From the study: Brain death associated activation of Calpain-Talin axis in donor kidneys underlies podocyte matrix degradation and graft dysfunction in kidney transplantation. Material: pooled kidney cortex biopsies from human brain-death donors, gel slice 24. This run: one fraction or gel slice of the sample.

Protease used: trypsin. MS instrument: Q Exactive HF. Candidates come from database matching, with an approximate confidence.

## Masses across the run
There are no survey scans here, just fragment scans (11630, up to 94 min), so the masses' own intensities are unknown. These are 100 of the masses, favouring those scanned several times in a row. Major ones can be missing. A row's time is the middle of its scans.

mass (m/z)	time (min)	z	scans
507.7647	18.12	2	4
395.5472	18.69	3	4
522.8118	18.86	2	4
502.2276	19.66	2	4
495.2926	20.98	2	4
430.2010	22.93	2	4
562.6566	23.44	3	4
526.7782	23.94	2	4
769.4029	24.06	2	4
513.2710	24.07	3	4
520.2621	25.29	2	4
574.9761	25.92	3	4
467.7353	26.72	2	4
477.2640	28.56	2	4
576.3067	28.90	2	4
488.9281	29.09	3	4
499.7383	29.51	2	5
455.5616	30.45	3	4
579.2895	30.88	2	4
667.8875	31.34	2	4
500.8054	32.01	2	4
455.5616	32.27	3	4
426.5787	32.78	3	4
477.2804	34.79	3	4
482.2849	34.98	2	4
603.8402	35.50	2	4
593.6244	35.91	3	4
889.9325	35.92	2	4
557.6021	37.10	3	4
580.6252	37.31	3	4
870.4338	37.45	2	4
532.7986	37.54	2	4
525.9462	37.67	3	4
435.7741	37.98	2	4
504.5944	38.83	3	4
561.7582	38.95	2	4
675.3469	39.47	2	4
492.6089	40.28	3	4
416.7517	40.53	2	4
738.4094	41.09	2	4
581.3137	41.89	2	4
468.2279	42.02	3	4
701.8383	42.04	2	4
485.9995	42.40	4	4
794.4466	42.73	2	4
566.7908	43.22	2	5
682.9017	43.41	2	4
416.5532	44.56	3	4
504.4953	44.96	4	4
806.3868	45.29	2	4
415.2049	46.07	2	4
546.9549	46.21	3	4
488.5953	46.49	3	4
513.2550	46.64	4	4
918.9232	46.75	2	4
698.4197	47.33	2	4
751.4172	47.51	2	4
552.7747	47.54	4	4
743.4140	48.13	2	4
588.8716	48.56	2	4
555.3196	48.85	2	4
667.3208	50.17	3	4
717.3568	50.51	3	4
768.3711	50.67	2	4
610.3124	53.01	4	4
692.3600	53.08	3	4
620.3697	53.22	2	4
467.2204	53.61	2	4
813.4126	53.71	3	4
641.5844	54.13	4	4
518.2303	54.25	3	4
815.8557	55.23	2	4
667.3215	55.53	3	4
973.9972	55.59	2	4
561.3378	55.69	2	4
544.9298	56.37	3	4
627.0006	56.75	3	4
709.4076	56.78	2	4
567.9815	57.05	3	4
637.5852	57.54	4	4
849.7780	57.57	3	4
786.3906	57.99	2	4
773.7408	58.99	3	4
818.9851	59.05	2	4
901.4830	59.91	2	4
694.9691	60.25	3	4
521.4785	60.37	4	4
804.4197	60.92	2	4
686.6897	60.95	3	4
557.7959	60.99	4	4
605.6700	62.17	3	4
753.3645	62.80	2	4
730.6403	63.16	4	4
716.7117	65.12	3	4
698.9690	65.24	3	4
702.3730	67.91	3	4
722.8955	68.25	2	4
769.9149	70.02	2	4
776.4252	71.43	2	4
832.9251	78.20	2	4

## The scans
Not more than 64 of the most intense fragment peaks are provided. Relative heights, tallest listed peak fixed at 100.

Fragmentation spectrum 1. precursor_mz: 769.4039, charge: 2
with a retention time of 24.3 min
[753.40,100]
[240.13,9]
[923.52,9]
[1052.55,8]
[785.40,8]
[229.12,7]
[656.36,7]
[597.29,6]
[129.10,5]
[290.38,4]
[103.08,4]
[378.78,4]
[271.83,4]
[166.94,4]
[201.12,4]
Assignments: 656.36 -> y5, 753.40 -> y6, 923.52 -> y8, 1052.55 -> y9, 229.12 -> b2, 785.40 -> b7, 597.29 -> b5-H2O
Top hit: VEEKEGIPPQQQR, probability 90%

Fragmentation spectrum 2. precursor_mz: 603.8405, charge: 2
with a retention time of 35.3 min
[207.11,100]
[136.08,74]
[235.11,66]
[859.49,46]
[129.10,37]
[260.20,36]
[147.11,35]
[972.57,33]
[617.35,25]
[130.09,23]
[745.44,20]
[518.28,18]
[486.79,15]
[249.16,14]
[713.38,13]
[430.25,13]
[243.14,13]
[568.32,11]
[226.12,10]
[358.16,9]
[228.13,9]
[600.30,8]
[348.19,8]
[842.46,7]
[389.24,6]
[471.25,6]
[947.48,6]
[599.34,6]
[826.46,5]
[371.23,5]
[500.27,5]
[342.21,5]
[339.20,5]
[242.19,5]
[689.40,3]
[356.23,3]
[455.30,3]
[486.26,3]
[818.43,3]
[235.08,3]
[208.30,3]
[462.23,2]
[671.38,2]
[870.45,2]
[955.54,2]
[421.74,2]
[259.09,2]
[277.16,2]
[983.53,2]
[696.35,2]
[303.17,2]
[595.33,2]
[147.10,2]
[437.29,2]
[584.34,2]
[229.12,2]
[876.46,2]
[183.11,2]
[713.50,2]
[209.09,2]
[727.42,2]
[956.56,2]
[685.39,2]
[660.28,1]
Assignments: 147.11 -> y1, 260.20 -> y2, 389.24 -> y3, 518.28 -> y4, 617.35 -> y5, 745.44 -> y6, 859.49 -> y7, 430.25 -> y7^2, 972.57 -> y8, 486.79 -> y8^2, 568.32 -> y9^2, 235.11 -> b2, 348.19 -> b3, 462.23 -> b4, 689.40 -> b6, 947.48 -> b8, 129.10 -> y1-H2O, 130.09 -> y1-NH3, 242.19 -> y2-H2O, 371.23 -> y3-H2O, 500.27 -> y4-H2O, 599.34 -> y5-H2O, 842.46 -> y7-NH3, 421.74 -> y7-NH3^2, 207.11 -> a2, 595.33 -> precursor-NH3^2, 228.13 -> int(IN), 229.12 -> int(VE), 243.14 -> int(NK), 249.16 -> int(YI-CO), 259.09 -> int(EE), 277.16 -> int(YI), 342.21 -> int(NKV), 356.23 -> int(INK), 358.16 -> int(VEE), 455.30 -> int(INKV), 486.26 -> int(KVEE), 136.08 -> imm. Y
Top hit: AYINKVEELK, probability 99%

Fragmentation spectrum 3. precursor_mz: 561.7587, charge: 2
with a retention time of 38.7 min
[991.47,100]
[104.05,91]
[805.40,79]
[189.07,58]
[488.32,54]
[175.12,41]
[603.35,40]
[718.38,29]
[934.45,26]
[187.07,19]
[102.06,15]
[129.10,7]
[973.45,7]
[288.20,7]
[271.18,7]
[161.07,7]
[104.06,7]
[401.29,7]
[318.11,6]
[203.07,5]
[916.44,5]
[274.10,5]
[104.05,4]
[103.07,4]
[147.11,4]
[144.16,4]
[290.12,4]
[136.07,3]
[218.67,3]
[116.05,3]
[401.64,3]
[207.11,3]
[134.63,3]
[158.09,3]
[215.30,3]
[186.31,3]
Assignments: 175.12 -> y1, 288.20 -> y2, 401.29 -> y3, 488.32 -> y4, 603.35 -> y5, 718.38 -> y6, 805.40 -> y7, 934.45 -> y8, 991.47 -> y9, 189.07 -> b2, 318.11 -> b3, 158.09 -> y1-NH3, 271.18 -> y2-NH3, 916.44 -> y8-H2O, 973.45 -> y9-H2O, 161.07 -> a2, 290.12 -> a3, 187.07 -> int(GE), 203.07 -> int(SD), 274.10 -> int(GES), 102.06 -> imm. E, 104.05 -> imm. M
Top hit: MGESDDSILR, probability 99%

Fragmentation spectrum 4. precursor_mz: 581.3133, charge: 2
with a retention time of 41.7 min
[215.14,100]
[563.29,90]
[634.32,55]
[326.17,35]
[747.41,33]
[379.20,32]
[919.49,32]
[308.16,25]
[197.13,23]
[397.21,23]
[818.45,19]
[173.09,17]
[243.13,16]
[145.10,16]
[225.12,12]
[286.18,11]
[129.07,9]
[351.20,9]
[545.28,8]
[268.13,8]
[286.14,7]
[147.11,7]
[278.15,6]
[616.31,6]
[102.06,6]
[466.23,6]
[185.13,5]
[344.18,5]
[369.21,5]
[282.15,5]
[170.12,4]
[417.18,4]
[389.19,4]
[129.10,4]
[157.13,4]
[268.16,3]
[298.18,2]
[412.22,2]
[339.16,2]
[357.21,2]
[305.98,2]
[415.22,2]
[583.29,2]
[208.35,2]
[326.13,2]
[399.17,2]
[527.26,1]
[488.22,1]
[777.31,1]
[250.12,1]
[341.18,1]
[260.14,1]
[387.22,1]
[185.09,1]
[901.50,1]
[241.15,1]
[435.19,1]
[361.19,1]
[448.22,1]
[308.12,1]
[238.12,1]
Assignments: 147.11 -> y1, 278.15 -> y2, 379.20 -> y3, 466.23 -> y4, 563.29 -> y5, 282.15 -> y5^2, 634.32 -> y6, 747.41 -> y7, 818.45 -> y8, 919.49 -> y9, 243.13 -> b2, 344.18 -> b3, 415.22 -> b4, 129.10 -> y1-H2O, 260.14 -> y2-H2O, 361.19 -> y3-H2O, 448.22 -> y4-H2O, 545.28 -> y5-H2O, 616.31 -> y6-H2O, 225.12 -> b2-H2O, 326.17 -> b3-H2O, 397.21 -> b4-H2O, 102.06 -> a1, 215.14 -> a2, 387.22 -> a4, 145.10 -> int(TA-CO), 157.13 -> int(AL-CO), 173.09 -> int(TA), 185.09 -> int(PS), 185.13 -> int(AL), 268.13 -> int(PST-H2O), 268.16 -> int(ITA-H2O), 286.14 -> int(PST), 286.18 -> int(ITA), 357.21 -> int(TALA), 369.21 -> int(LAPS), 417.18 -> int(PSTM)
Top hit: EITALAPSTMK, probability 99%

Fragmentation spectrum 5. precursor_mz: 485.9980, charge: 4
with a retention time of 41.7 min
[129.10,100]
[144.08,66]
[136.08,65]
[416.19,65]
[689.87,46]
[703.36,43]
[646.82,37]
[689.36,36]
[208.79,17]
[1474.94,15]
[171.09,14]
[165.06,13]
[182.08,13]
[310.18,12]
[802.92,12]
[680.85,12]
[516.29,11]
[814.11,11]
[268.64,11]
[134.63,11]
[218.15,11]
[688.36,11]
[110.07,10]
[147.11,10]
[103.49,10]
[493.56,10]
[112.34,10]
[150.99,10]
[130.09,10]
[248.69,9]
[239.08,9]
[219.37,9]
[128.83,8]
Assignments: 182.08 -> y1, 310.18 -> y2, 268.64 -> y4^2, 416.19 -> b4, 646.82 -> b12^2, 703.36 -> b13^2, 688.36 -> y6-H2O, 689.36 -> y6-NH3, 110.07 -> imm. H, 136.08 -> imm. Y
Top hit: SGRDPNHFRPAGLPEKY, probability 90%

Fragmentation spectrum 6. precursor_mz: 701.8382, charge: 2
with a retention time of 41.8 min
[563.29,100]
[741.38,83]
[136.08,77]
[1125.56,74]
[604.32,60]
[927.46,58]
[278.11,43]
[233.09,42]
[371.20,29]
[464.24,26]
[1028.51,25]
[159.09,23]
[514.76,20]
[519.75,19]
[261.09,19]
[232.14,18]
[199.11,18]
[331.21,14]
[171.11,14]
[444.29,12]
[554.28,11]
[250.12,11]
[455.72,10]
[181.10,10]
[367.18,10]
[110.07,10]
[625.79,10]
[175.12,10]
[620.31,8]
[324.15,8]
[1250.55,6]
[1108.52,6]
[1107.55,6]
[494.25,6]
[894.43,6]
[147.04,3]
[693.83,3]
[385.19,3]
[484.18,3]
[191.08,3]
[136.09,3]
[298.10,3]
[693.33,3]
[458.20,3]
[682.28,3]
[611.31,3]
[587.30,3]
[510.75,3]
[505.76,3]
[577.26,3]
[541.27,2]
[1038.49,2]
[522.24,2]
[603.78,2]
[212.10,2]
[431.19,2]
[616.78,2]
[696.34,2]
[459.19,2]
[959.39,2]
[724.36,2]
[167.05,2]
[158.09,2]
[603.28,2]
Assignments: 175.12 -> y1, 232.14 -> y2, 331.21 -> y3, 444.29 -> y4, 604.32 -> y5, 741.38 -> y6, 371.20 -> y6^2, 927.46 -> y7, 464.24 -> y7^2, 1028.51 -> y8, 514.76 -> y8^2, 1125.56 -> y9, 563.29 -> y9^2, 620.31 -> y10^2, 278.11 -> b2, 959.39 -> b7, 158.09 -> y1-NH3, 587.30 -> y5-NH3, 724.36 -> y6-NH3, 455.72 -> y7-NH3^2, 505.76 -> y8-H2O^2, 1107.55 -> y9-H2O, 554.28 -> y9-H2O^2, 611.31 -> y10-H2O^2, 261.09 -> b2-NH3, 458.20 -> b4-H2O, 459.19 -> b4-NH3, 577.26 -> b9-H2O^2, 250.12 -> a2, 693.33 -> precursor-NH3^2, 171.11 -> int(PT-CO), 181.10 -> int(PT-H2O), 199.11 -> int(PT), 212.10 -> int(NP), 298.10 -> int(HC[+57.0215]), 324.15 -> int(WH), 367.18 -> int(PTW-H2O), 385.19 -> int(PTW), 484.18 -> int(WHC[+57.0215]), 522.24 -> int(PTWH), 110.07 -> imm. H, 136.08 -> imm. Y, 159.09 -> imm. W, 693.83 -> precursor-NH3^2 13C
Top hit: YNPTWHC[+57.0215]IVGR, probability 99%

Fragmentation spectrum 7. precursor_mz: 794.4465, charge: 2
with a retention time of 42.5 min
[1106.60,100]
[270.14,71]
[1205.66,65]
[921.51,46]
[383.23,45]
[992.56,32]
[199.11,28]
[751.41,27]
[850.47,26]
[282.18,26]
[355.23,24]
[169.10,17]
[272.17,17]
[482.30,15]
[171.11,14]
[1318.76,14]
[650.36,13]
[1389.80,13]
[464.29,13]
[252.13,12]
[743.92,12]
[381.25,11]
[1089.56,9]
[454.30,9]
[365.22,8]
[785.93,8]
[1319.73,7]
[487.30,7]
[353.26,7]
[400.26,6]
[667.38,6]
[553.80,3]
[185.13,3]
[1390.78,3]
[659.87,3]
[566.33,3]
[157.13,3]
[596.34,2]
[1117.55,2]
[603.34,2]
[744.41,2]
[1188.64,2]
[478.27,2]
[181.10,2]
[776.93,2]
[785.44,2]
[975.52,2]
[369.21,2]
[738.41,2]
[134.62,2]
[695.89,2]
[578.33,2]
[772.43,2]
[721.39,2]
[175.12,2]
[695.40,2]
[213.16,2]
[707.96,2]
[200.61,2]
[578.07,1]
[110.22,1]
Assignments: 175.12 -> y1, 272.17 -> y2, 400.26 -> y3, 487.30 -> y4, 650.36 -> y5, 751.41 -> y6, 850.47 -> y7, 921.51 -> y8, 992.56 -> y9, 1106.60 -> y10, 553.80 -> y10^2, 1205.66 -> y11, 603.34 -> y11^2, 1318.76 -> y12, 659.87 -> y12^2, 1389.80 -> y13, 695.40 -> y13^2, 743.92 -> y14^2, 199.11 -> b2, 270.14 -> b3, 383.23 -> b4, 482.30 -> b5, 596.34 -> b6, 667.38 -> b7, 738.41 -> b8, 1188.64 -> b12, 975.52 -> y9-NH3, 1089.56 -> y10-NH3, 181.10 -> b2-H2O, 252.13 -> b3-H2O, 365.22 -> b4-H2O, 464.29 -> b5-H2O, 578.33 -> b6-H2O, 721.39 -> b8-NH3, 171.11 -> a2, 355.23 -> a4, 454.30 -> a5, 785.44 -> precursor-H2O^2, 785.93 -> precursor-NH3^2, 157.13 -> int(AL-CO), 169.10 -> int(PA), 185.13 -> int(AL), 213.16 -> int(LV), 282.18 -> int(PAL), 381.25 -> int(PALV), 566.33 -> int(PALVNA)
Top hit: TPALVNAAVTYSKPR, probability 99%

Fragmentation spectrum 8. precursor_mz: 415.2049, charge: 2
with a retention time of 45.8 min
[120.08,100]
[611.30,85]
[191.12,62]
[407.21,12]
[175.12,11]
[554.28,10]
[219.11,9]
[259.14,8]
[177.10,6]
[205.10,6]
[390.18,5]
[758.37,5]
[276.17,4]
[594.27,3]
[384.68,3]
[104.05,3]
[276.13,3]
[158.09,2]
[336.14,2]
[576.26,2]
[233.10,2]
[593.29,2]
Assignments: 175.12 -> y1, 276.17 -> y2, 407.21 -> y3, 554.28 -> y4, 611.30 -> y5, 758.37 -> y6, 219.11 -> b2, 276.13 -> b3, 158.09 -> y1-NH3, 259.14 -> y2-NH3, 390.18 -> y3-NH3, 593.29 -> y5-H2O, 594.27 -> y5-NH3, 191.12 -> a2, 177.10 -> int(FG-CO), 205.10 -> int(FG), 233.10 -> int(MT), 336.14 -> int(GFM), 104.05 -> imm. M, 120.08 -> imm. F
Top hit: AFGFMTR, probability 99%

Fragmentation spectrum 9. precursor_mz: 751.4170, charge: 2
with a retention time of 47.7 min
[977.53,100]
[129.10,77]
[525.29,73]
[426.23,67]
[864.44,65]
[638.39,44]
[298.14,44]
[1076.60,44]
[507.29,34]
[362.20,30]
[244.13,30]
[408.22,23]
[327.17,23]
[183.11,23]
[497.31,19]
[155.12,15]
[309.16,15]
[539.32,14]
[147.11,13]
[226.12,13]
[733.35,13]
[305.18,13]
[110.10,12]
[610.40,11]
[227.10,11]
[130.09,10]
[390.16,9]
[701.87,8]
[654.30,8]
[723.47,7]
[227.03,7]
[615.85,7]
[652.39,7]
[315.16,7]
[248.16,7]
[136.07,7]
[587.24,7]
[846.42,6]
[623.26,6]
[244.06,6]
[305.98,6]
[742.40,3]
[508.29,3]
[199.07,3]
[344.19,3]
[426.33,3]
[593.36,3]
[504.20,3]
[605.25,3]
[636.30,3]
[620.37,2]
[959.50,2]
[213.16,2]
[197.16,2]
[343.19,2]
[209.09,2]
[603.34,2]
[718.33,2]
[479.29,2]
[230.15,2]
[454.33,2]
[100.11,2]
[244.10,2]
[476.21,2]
Assignments: 147.11 -> y1, 248.16 -> y2, 305.18 -> y3, 362.20 -> y4, 864.44 -> y8, 977.53 -> y9, 1076.60 -> y10, 183.11 -> b2, 298.14 -> b3, 426.23 -> b4, 638.39 -> b6, 129.10 -> y1-H2O, 130.09 -> y1-NH3, 230.15 -> y2-H2O, 344.19 -> y4-H2O, 636.30 -> y6-H2O, 733.35 -> y7-H2O, 408.22 -> b4-H2O, 507.29 -> b5-H2O, 155.12 -> a2, 610.40 -> a6, 209.09 -> int(PE-H2O), 213.16 -> int(VL), 227.10 -> int(PE), 244.13 -> int(DK), 136.07 -> imm. Y
Top hit: [+26.0157]-VGDKVLLPEYGGTK, probability 90%

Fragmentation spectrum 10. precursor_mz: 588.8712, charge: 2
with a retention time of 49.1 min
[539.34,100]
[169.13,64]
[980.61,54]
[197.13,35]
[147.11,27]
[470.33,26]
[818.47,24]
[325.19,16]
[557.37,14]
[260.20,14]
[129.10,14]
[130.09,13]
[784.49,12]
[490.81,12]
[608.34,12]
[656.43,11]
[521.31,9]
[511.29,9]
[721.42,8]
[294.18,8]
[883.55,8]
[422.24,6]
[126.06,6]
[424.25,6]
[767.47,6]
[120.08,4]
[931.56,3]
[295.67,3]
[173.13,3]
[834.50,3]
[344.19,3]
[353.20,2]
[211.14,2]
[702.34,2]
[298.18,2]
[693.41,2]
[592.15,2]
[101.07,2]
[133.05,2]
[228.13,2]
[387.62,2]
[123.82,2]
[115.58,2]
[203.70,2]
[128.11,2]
Assignments: 147.11 -> y1, 260.20 -> y2, 470.33 -> y4, 557.37 -> y5, 656.43 -> y6, 784.49 -> y7, 883.55 -> y8, 980.61 -> y9, 490.81 -> y9^2, 539.34 -> y10^2, 197.13 -> b2, 294.18 -> b3, 521.31 -> b5, 129.10 -> y1-H2O, 130.09 -> y1-NH3, 767.47 -> y7-NH3, 169.13 -> a2, 211.14 -> int(PL), 228.13 -> int(VQ), 298.18 -> int(SPL), 325.19 -> int(PVQ), 422.24 -> int(PPVQ), 511.29 -> int(PVQVS), 608.34 -> int(PPVQVS), 101.07 -> imm. Q
Top hit: VPPVQVSPLIK, probability 99%

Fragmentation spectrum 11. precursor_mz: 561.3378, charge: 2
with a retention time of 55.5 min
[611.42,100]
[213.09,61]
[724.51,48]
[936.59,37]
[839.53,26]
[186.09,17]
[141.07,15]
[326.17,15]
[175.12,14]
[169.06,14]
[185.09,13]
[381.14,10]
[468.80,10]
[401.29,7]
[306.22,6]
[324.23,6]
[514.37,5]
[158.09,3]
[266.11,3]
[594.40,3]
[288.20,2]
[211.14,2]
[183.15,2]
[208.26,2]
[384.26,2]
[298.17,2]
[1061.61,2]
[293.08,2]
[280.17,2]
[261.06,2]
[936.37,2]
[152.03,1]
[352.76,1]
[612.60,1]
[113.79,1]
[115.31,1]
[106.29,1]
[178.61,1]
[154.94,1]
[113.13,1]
Assignments: 175.12 -> y1, 288.20 -> y2, 401.29 -> y3, 514.37 -> y4, 611.42 -> y5, 306.22 -> y5^2, 724.51 -> y6, 839.53 -> y7, 936.59 -> y8, 468.80 -> y8^2, 186.09 -> b2, 384.26 -> y3-NH3, 594.40 -> y5-NH3, 169.06 -> b2-NH3, 266.11 -> b3-NH3, 381.14 -> b4-NH3, 158.09 -> a2, 183.15 -> int(LP-CO), 185.09 -> int(PD-CO), 211.14 -> int(LP), 213.09 -> int(PD), 324.23 -> int(LPI), 326.17 -> int(PDL)
Top hit: ANPDLPILIR, probability 99%

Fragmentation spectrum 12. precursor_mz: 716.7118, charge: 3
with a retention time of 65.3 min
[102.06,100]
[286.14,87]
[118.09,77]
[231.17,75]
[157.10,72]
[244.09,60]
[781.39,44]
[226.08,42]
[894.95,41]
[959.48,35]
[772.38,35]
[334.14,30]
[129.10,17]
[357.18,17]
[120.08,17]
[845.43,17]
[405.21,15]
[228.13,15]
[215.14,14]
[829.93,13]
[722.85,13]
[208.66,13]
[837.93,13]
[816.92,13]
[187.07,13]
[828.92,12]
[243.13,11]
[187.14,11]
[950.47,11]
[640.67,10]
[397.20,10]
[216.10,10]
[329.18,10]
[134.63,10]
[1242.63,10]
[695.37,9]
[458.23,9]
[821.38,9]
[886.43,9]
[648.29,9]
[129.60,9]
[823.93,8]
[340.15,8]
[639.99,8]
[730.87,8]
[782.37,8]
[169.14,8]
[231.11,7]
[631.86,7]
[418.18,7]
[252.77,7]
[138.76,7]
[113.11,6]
Assignments: 118.09 -> y1, 231.17 -> y2, 157.10 -> b2, 286.14 -> b3, 648.29 -> b7, 695.37 -> b13^2, 730.87 -> b14^2, 781.39 -> b15^2, 837.93 -> b16^2, 894.95 -> b17^2, 959.48 -> b18^2, 1242.63 -> b12-H2O, 772.38 -> b15-H2O^2, 828.92 -> b16-H2O^2, 886.43 -> b17-NH3^2, 950.47 -> b18-H2O^2, 129.10 -> a2, 187.07 -> int(GE), 187.14 -> int(TI-CO), 215.14 -> int(TI), 216.10 -> int(SGA), 226.08 -> int(NE-H2O), 228.13 -> int(IN), 243.13 -> int(LE), 244.09 -> int(NE), 329.18 -> int(TIN), 334.14 -> int(GEF), 357.18 -> int(INE), 102.06 -> imm. E, 120.08 -> imm. F
Top hit: VGEFSGANKEKLEATINELV, probability 99%

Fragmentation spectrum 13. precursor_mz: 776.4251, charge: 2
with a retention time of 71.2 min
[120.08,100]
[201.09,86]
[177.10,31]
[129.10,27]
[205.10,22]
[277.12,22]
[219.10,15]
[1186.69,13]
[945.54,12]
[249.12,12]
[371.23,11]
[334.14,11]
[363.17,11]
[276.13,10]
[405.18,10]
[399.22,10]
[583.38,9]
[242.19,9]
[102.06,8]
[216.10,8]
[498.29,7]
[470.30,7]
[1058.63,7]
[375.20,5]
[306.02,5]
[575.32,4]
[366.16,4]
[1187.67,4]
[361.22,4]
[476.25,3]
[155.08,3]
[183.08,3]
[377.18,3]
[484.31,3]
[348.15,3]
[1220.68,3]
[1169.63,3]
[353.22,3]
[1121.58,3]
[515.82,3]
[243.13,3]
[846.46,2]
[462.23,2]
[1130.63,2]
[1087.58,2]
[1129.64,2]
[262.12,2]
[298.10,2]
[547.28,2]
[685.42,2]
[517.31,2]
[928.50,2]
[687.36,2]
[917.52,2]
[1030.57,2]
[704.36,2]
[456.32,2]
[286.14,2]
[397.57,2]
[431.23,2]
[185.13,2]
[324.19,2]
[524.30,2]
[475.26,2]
Assignments: 219.10 -> y2, 366.16 -> y3, 242.19 -> b2, 371.23 -> b3, 484.31 -> b4, 583.38 -> b5, 945.54 -> b8, 1058.63 -> b9, 1186.69 -> b11, 201.09 -> y2-H2O, 348.15 -> y3-H2O, 405.18 -> y4-H2O, 353.22 -> b3-H2O, 928.50 -> b8-NH3, 456.32 -> a4, 177.10 -> int(GF-CO), 185.13 -> int(LA), 205.10 -> int(GF), 216.10 -> int(TN), 243.13 -> int(EI), 249.12 -> int(FE-CO), 262.12 -> int(NF), 276.13 -> int(AGF), 277.12 -> int(FE), 334.14 -> int(GFE), 363.17 -> int(TNF), 375.20 -> int(NFL), 462.23 -> int(VTNF), 470.30 -> int(KEIV), 476.25 -> int(TNFL), 102.06 -> imm. E, 120.08 -> imm. F
Top hit: LKEIVTNFLAGFEA, probability 99%

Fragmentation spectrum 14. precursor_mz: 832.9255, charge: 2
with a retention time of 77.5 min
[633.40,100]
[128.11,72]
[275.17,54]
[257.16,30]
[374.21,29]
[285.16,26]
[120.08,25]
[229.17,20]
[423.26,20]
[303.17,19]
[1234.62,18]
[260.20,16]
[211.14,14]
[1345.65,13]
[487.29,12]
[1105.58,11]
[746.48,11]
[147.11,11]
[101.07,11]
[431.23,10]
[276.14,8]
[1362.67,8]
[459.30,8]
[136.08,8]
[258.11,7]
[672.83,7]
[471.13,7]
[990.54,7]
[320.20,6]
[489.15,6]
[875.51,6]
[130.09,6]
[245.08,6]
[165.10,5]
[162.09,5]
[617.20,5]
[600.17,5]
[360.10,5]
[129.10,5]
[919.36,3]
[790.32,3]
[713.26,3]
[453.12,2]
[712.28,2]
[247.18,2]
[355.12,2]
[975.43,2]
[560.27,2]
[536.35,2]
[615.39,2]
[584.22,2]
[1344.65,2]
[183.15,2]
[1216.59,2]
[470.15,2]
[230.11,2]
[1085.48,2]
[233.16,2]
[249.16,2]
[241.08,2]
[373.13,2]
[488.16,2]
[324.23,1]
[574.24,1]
Assignments: 147.11 -> y1, 260.20 -> y2, 423.26 -> y3, 536.35 -> y4, 633.40 -> y5, 746.48 -> y6, 875.51 -> y7, 990.54 -> y8, 1105.58 -> y9, 1234.62 -> y10, 1362.67 -> y11, 303.17 -> b2, 431.23 -> b3, 560.27 -> b4, 790.32 -> b6, 919.36 -> b7, 129.10 -> y1-H2O, 130.09 -> y1-NH3, 1216.59 -> y10-H2O, 1344.65 -> y11-H2O, 1345.65 -> y11-NH3, 672.83 -> y11-H2O^2, 285.16 -> b2-H2O, 128.11 -> a1, 275.17 -> a2, 183.15 -> int(IP-CO), 211.14 -> int(IP), 230.11 -> int(QE-CO), 245.08 -> int(ED), 258.11 -> int(QE), 276.14 -> int(FQ), 324.23 -> int(IPL), 355.12 -> int(QED-H2O), 360.10 -> int(EDD), 373.13 -> int(QED), 374.21 -> int(PLY), 487.29 -> int(IPLY), 488.16 -> int(QEDD), 489.15 -> int(EDDE), 101.07 -> imm. Q, 120.08 -> imm. F, 136.08 -> imm. Y
Top hit: [+42.0106]-LFQEDDEIPLYLK, probability 80%

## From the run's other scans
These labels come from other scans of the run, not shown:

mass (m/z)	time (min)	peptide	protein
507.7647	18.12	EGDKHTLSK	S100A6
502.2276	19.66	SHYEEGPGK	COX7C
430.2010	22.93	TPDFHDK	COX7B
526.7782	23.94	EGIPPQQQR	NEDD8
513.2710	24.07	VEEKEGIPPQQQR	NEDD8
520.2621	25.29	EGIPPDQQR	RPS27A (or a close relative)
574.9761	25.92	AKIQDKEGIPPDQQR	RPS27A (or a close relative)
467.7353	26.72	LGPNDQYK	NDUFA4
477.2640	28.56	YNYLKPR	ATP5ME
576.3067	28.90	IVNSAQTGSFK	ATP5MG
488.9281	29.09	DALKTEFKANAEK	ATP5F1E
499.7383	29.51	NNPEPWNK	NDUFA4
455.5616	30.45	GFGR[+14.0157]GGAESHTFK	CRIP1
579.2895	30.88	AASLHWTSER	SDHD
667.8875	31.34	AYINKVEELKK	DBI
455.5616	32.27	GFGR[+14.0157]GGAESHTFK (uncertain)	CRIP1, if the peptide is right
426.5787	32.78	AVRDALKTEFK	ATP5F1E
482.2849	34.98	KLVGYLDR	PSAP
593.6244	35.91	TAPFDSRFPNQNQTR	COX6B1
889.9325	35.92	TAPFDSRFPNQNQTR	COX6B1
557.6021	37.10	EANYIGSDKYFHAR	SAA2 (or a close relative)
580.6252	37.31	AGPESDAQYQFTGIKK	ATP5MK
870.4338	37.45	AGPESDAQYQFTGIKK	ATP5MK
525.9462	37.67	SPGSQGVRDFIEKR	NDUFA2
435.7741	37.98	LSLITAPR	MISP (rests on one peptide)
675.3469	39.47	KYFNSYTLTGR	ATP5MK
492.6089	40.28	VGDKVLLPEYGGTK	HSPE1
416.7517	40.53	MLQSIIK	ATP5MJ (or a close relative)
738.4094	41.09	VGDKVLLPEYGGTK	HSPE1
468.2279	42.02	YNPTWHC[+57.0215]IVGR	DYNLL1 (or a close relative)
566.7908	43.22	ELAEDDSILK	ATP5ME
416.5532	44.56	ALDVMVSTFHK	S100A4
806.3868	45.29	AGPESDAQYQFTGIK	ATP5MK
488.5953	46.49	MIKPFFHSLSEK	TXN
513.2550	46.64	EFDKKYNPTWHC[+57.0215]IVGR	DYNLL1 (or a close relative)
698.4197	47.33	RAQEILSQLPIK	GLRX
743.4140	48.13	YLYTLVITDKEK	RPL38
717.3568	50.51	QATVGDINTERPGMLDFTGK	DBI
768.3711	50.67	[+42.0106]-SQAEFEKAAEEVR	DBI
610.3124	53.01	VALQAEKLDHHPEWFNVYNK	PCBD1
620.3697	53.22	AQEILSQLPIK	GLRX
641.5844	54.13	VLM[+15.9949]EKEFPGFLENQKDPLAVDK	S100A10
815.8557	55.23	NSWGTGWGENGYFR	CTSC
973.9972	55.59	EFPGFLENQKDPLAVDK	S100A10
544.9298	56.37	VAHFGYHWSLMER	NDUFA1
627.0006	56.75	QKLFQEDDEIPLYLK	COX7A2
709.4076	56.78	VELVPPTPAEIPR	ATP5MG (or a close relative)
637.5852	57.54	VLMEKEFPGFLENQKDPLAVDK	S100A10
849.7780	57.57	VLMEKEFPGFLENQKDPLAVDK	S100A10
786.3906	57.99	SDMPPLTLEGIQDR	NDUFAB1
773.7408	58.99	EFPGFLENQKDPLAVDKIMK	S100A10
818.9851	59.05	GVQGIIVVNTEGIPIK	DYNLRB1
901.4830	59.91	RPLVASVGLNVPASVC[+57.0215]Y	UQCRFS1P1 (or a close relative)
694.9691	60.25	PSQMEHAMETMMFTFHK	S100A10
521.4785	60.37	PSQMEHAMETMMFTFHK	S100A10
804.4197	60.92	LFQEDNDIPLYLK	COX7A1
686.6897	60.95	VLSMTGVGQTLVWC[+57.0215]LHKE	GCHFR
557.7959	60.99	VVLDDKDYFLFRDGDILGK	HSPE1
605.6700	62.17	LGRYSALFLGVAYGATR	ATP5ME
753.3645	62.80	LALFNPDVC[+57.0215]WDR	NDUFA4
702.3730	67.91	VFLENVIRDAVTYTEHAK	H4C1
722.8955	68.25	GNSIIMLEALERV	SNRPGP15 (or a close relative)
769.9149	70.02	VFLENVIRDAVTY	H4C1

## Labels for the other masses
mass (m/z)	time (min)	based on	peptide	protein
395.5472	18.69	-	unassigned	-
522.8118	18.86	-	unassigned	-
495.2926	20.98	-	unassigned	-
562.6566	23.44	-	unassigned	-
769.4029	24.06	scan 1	VEEKEGIPPQQQR	NEDD8
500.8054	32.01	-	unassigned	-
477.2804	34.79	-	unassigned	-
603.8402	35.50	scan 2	AYINKVEELK	DBI
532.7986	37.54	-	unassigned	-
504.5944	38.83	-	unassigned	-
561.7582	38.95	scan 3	MGESDDSILR	RPS21
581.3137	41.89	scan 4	EITALAPSTMK	ACTG1 (or a close relative)
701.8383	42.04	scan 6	YNPTWHC[+57.0215]IVGR	DYNLL1 (or a close relative)
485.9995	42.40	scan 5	SGRDPNHFRPAGLPEKY	SAA2
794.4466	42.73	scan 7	TPALVNAAVTYSKPR	ATP5MG
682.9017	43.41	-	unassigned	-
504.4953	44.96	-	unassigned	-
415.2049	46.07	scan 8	AFGFMTR	PCBD1
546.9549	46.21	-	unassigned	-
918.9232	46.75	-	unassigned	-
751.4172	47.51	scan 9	[+26.0157]-VGDKVLLPEYGGTK	HSPE1
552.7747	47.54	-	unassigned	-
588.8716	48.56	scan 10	VPPVQVSPLIK	ATP5ME
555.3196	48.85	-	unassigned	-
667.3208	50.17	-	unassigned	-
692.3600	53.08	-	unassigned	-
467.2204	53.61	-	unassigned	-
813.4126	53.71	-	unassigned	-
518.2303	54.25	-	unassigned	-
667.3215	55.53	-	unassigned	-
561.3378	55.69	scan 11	ANPDLPILIR	NDUFA2
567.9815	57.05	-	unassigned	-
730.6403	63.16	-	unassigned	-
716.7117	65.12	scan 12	VGEFSGANKEKLEATINELV	TXN
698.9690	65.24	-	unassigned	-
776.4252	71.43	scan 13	LKEIVTNFLAGFEA	ATP5F1A
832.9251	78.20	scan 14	[+42.0106]-LFQEDDEIPLYLK (uncertain)	COX7A2, if the peptide is right

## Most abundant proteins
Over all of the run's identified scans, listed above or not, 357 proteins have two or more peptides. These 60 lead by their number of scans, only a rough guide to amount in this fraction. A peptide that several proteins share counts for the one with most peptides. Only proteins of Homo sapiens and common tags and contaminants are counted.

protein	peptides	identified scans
10 kDa heat shock protein, mitochondrial (HSPE1, P61604)	23	127
Acyl-CoA-binding protein (DBI, P07108)	15	92
Ubiquitin-ribosomal protein eS31 fusion protein (RPS27A, P62979) (or a close relative)	12	92
ATP synthase F(0) complex subunit e, mitochondrial (ATP5ME, P56385)	12	74
Protein S100-A10 (S100A10, P60903)	12	63
Actin, cytoplasmic 2 (ACTG1, P63261)	23	62
Protein S100-A6 (S100A6, P06703)	12	60
ATP synthase F(0) complex subunit g, mitochondrial (ATP5MG, O75964)	9	50
Pterin-4-alpha-carbinolamine dehydratase (PCBD1, P61457)	9	46
Dynein light chain 1, cytoplasmic (DYNLL1, P63167)	9	45
Cytochrome c oxidase subunit 6B1 (COX6B1, P14854)	11	40
Glutaredoxin-1 (GLRX, P35754)	8	38
Large ribosomal subunit protein eL38 (RPL38, P63173)	6	37
ATP synthase F(1) complex subunit alpha, mitochondrial (ATP5F1A, P25705)	18	33
Histone H4 (H4C1, P62805)	14	33
GTP cyclohydrolase 1 feedback regulatory protein (GCHFR, P30047)	7	33
Trypsin (P00761, Sus scrofa), a common contaminant	5	32
Prosaposin (PSAP, P07602)	19	31
Acyl carrier protein, mitochondrial (NDUFAB1, O14561)	10	31
Small ribosomal subunit protein eS28 (RPS28, P62857)	11	29
Small ribosomal subunit protein eS21 (RPS21, P63220)	11	28
ATP synthase F(0) complex subunit k, mitochondrial (ATP5MK, Q96IX5)	5	27
Protein S100-A4 (S100A4, P26447)	9	26
Protein S100-A11 (S100A11, P31949)	7	26
Macrophage migration inhibitory factor (MIF, P14174)	7	26
Cytochrome c oxidase subunit 7A2, mitochondrial (COX7A2, P14406)	5	25
Histone H2B type 1-D (H2BC5, P58876) (or a close relative)	13	24
NADH dehydrogenase [ubiquinone] 1 alpha subcomplex subunit 2 (NDUFA2, O43678)	11	24
Serum amyloid A-2 protein (SAA2, P0DJI9)	12	21
Ubiquitin-like protein NEDD8 (NEDD8, Q15843)	6	21
Acetyl-CoA acetyltransferase, mitochondrial (ACAT1, P24752)	15	20
Barrier-to-autointegration factor (BANF1, O75531)	10	20
Guanine nucleotide-binding protein G(I)/G(S)/G(O) subunit gamma-12 (GNG12, Q9UBI6)	8	20
Small ribosomal subunit protein uS14 (RPS29, P62273)	4	20
Cytochrome c oxidase subunit 6C (COX6C, P09669)	10	19
Cytochrome c oxidase subunit NDUFA4 (NDUFA4, O00483)	8	19
ATP synthase peripheral stalk subunit F6, mitochondrial (ATP5PF, P18859)	10	18
Histone H1.4 (H1-4, P10412)	14	17
Dynein light chain roadblock-type 1 (DYNLRB1, Q9NP97)	8	17
Dynein light chain 2, cytoplasmic (DYNLL2, Q96FJ2)	5	17
NADH dehydrogenase [ubiquinone] 1 alpha subcomplex subunit 1 (NDUFA1, O15239)	4	17
ATP synthase F(1) complex subunit epsilon, mitochondrial (ATP5F1E, P56381)	8	16
Cytochrome b-c1 complex subunit 9 (UQCR10, Q9UDW1)	7	16
Dipeptidyl peptidase 1 (CTSC, P53634)	5	16
ATP synthase F(0) complex subunit f, mitochondrial (ATP5MF, P56134)	5	16
ATP synthase F(0) complex subunit j, mitochondrial (ATP5MJ, P56378)	4	16
Signal recognition particle 9 kDa protein (SRP9, P49458)	8	15
Cofilin-1 (CFL1, P23528)	9	14
Glyceraldehyde-3-phosphate dehydrogenase (GAPDH, P04406)	8	14
Cytochrome c oxidase subunit 7C, mitochondrial (COX7C, P15954)	6	14
Copper transport protein ATOX1 (ATOX1, O00244)	6	14
Cysteine-rich protein 1 (CRIP1, P50238)	5	14
Putative small nuclear ribonucleoprotein G-like protein 15 (SNRPGP15, A8MWD9) (or a close relative)	6	13
Thioredoxin (TXN, P10599)	6	13
Gamma-glutamyl hydrolase (GGH, Q92820)	6	13
SH3 domain-binding glutamic acid-rich-like protein 3 (SH3BGRL3, Q9H299)	6	13
Costars family protein ABRACL (ABRACL, Q9P1F3)	5	13
Mitochondrial import inner membrane translocase subunit Tim13 (TIMM13, Q9Y5L4)	8	12
Protein S100-A8 (S100A8, P05109)	7	12
Protein transport protein Sec61 subunit gamma (SEC61G, P60059)	5	12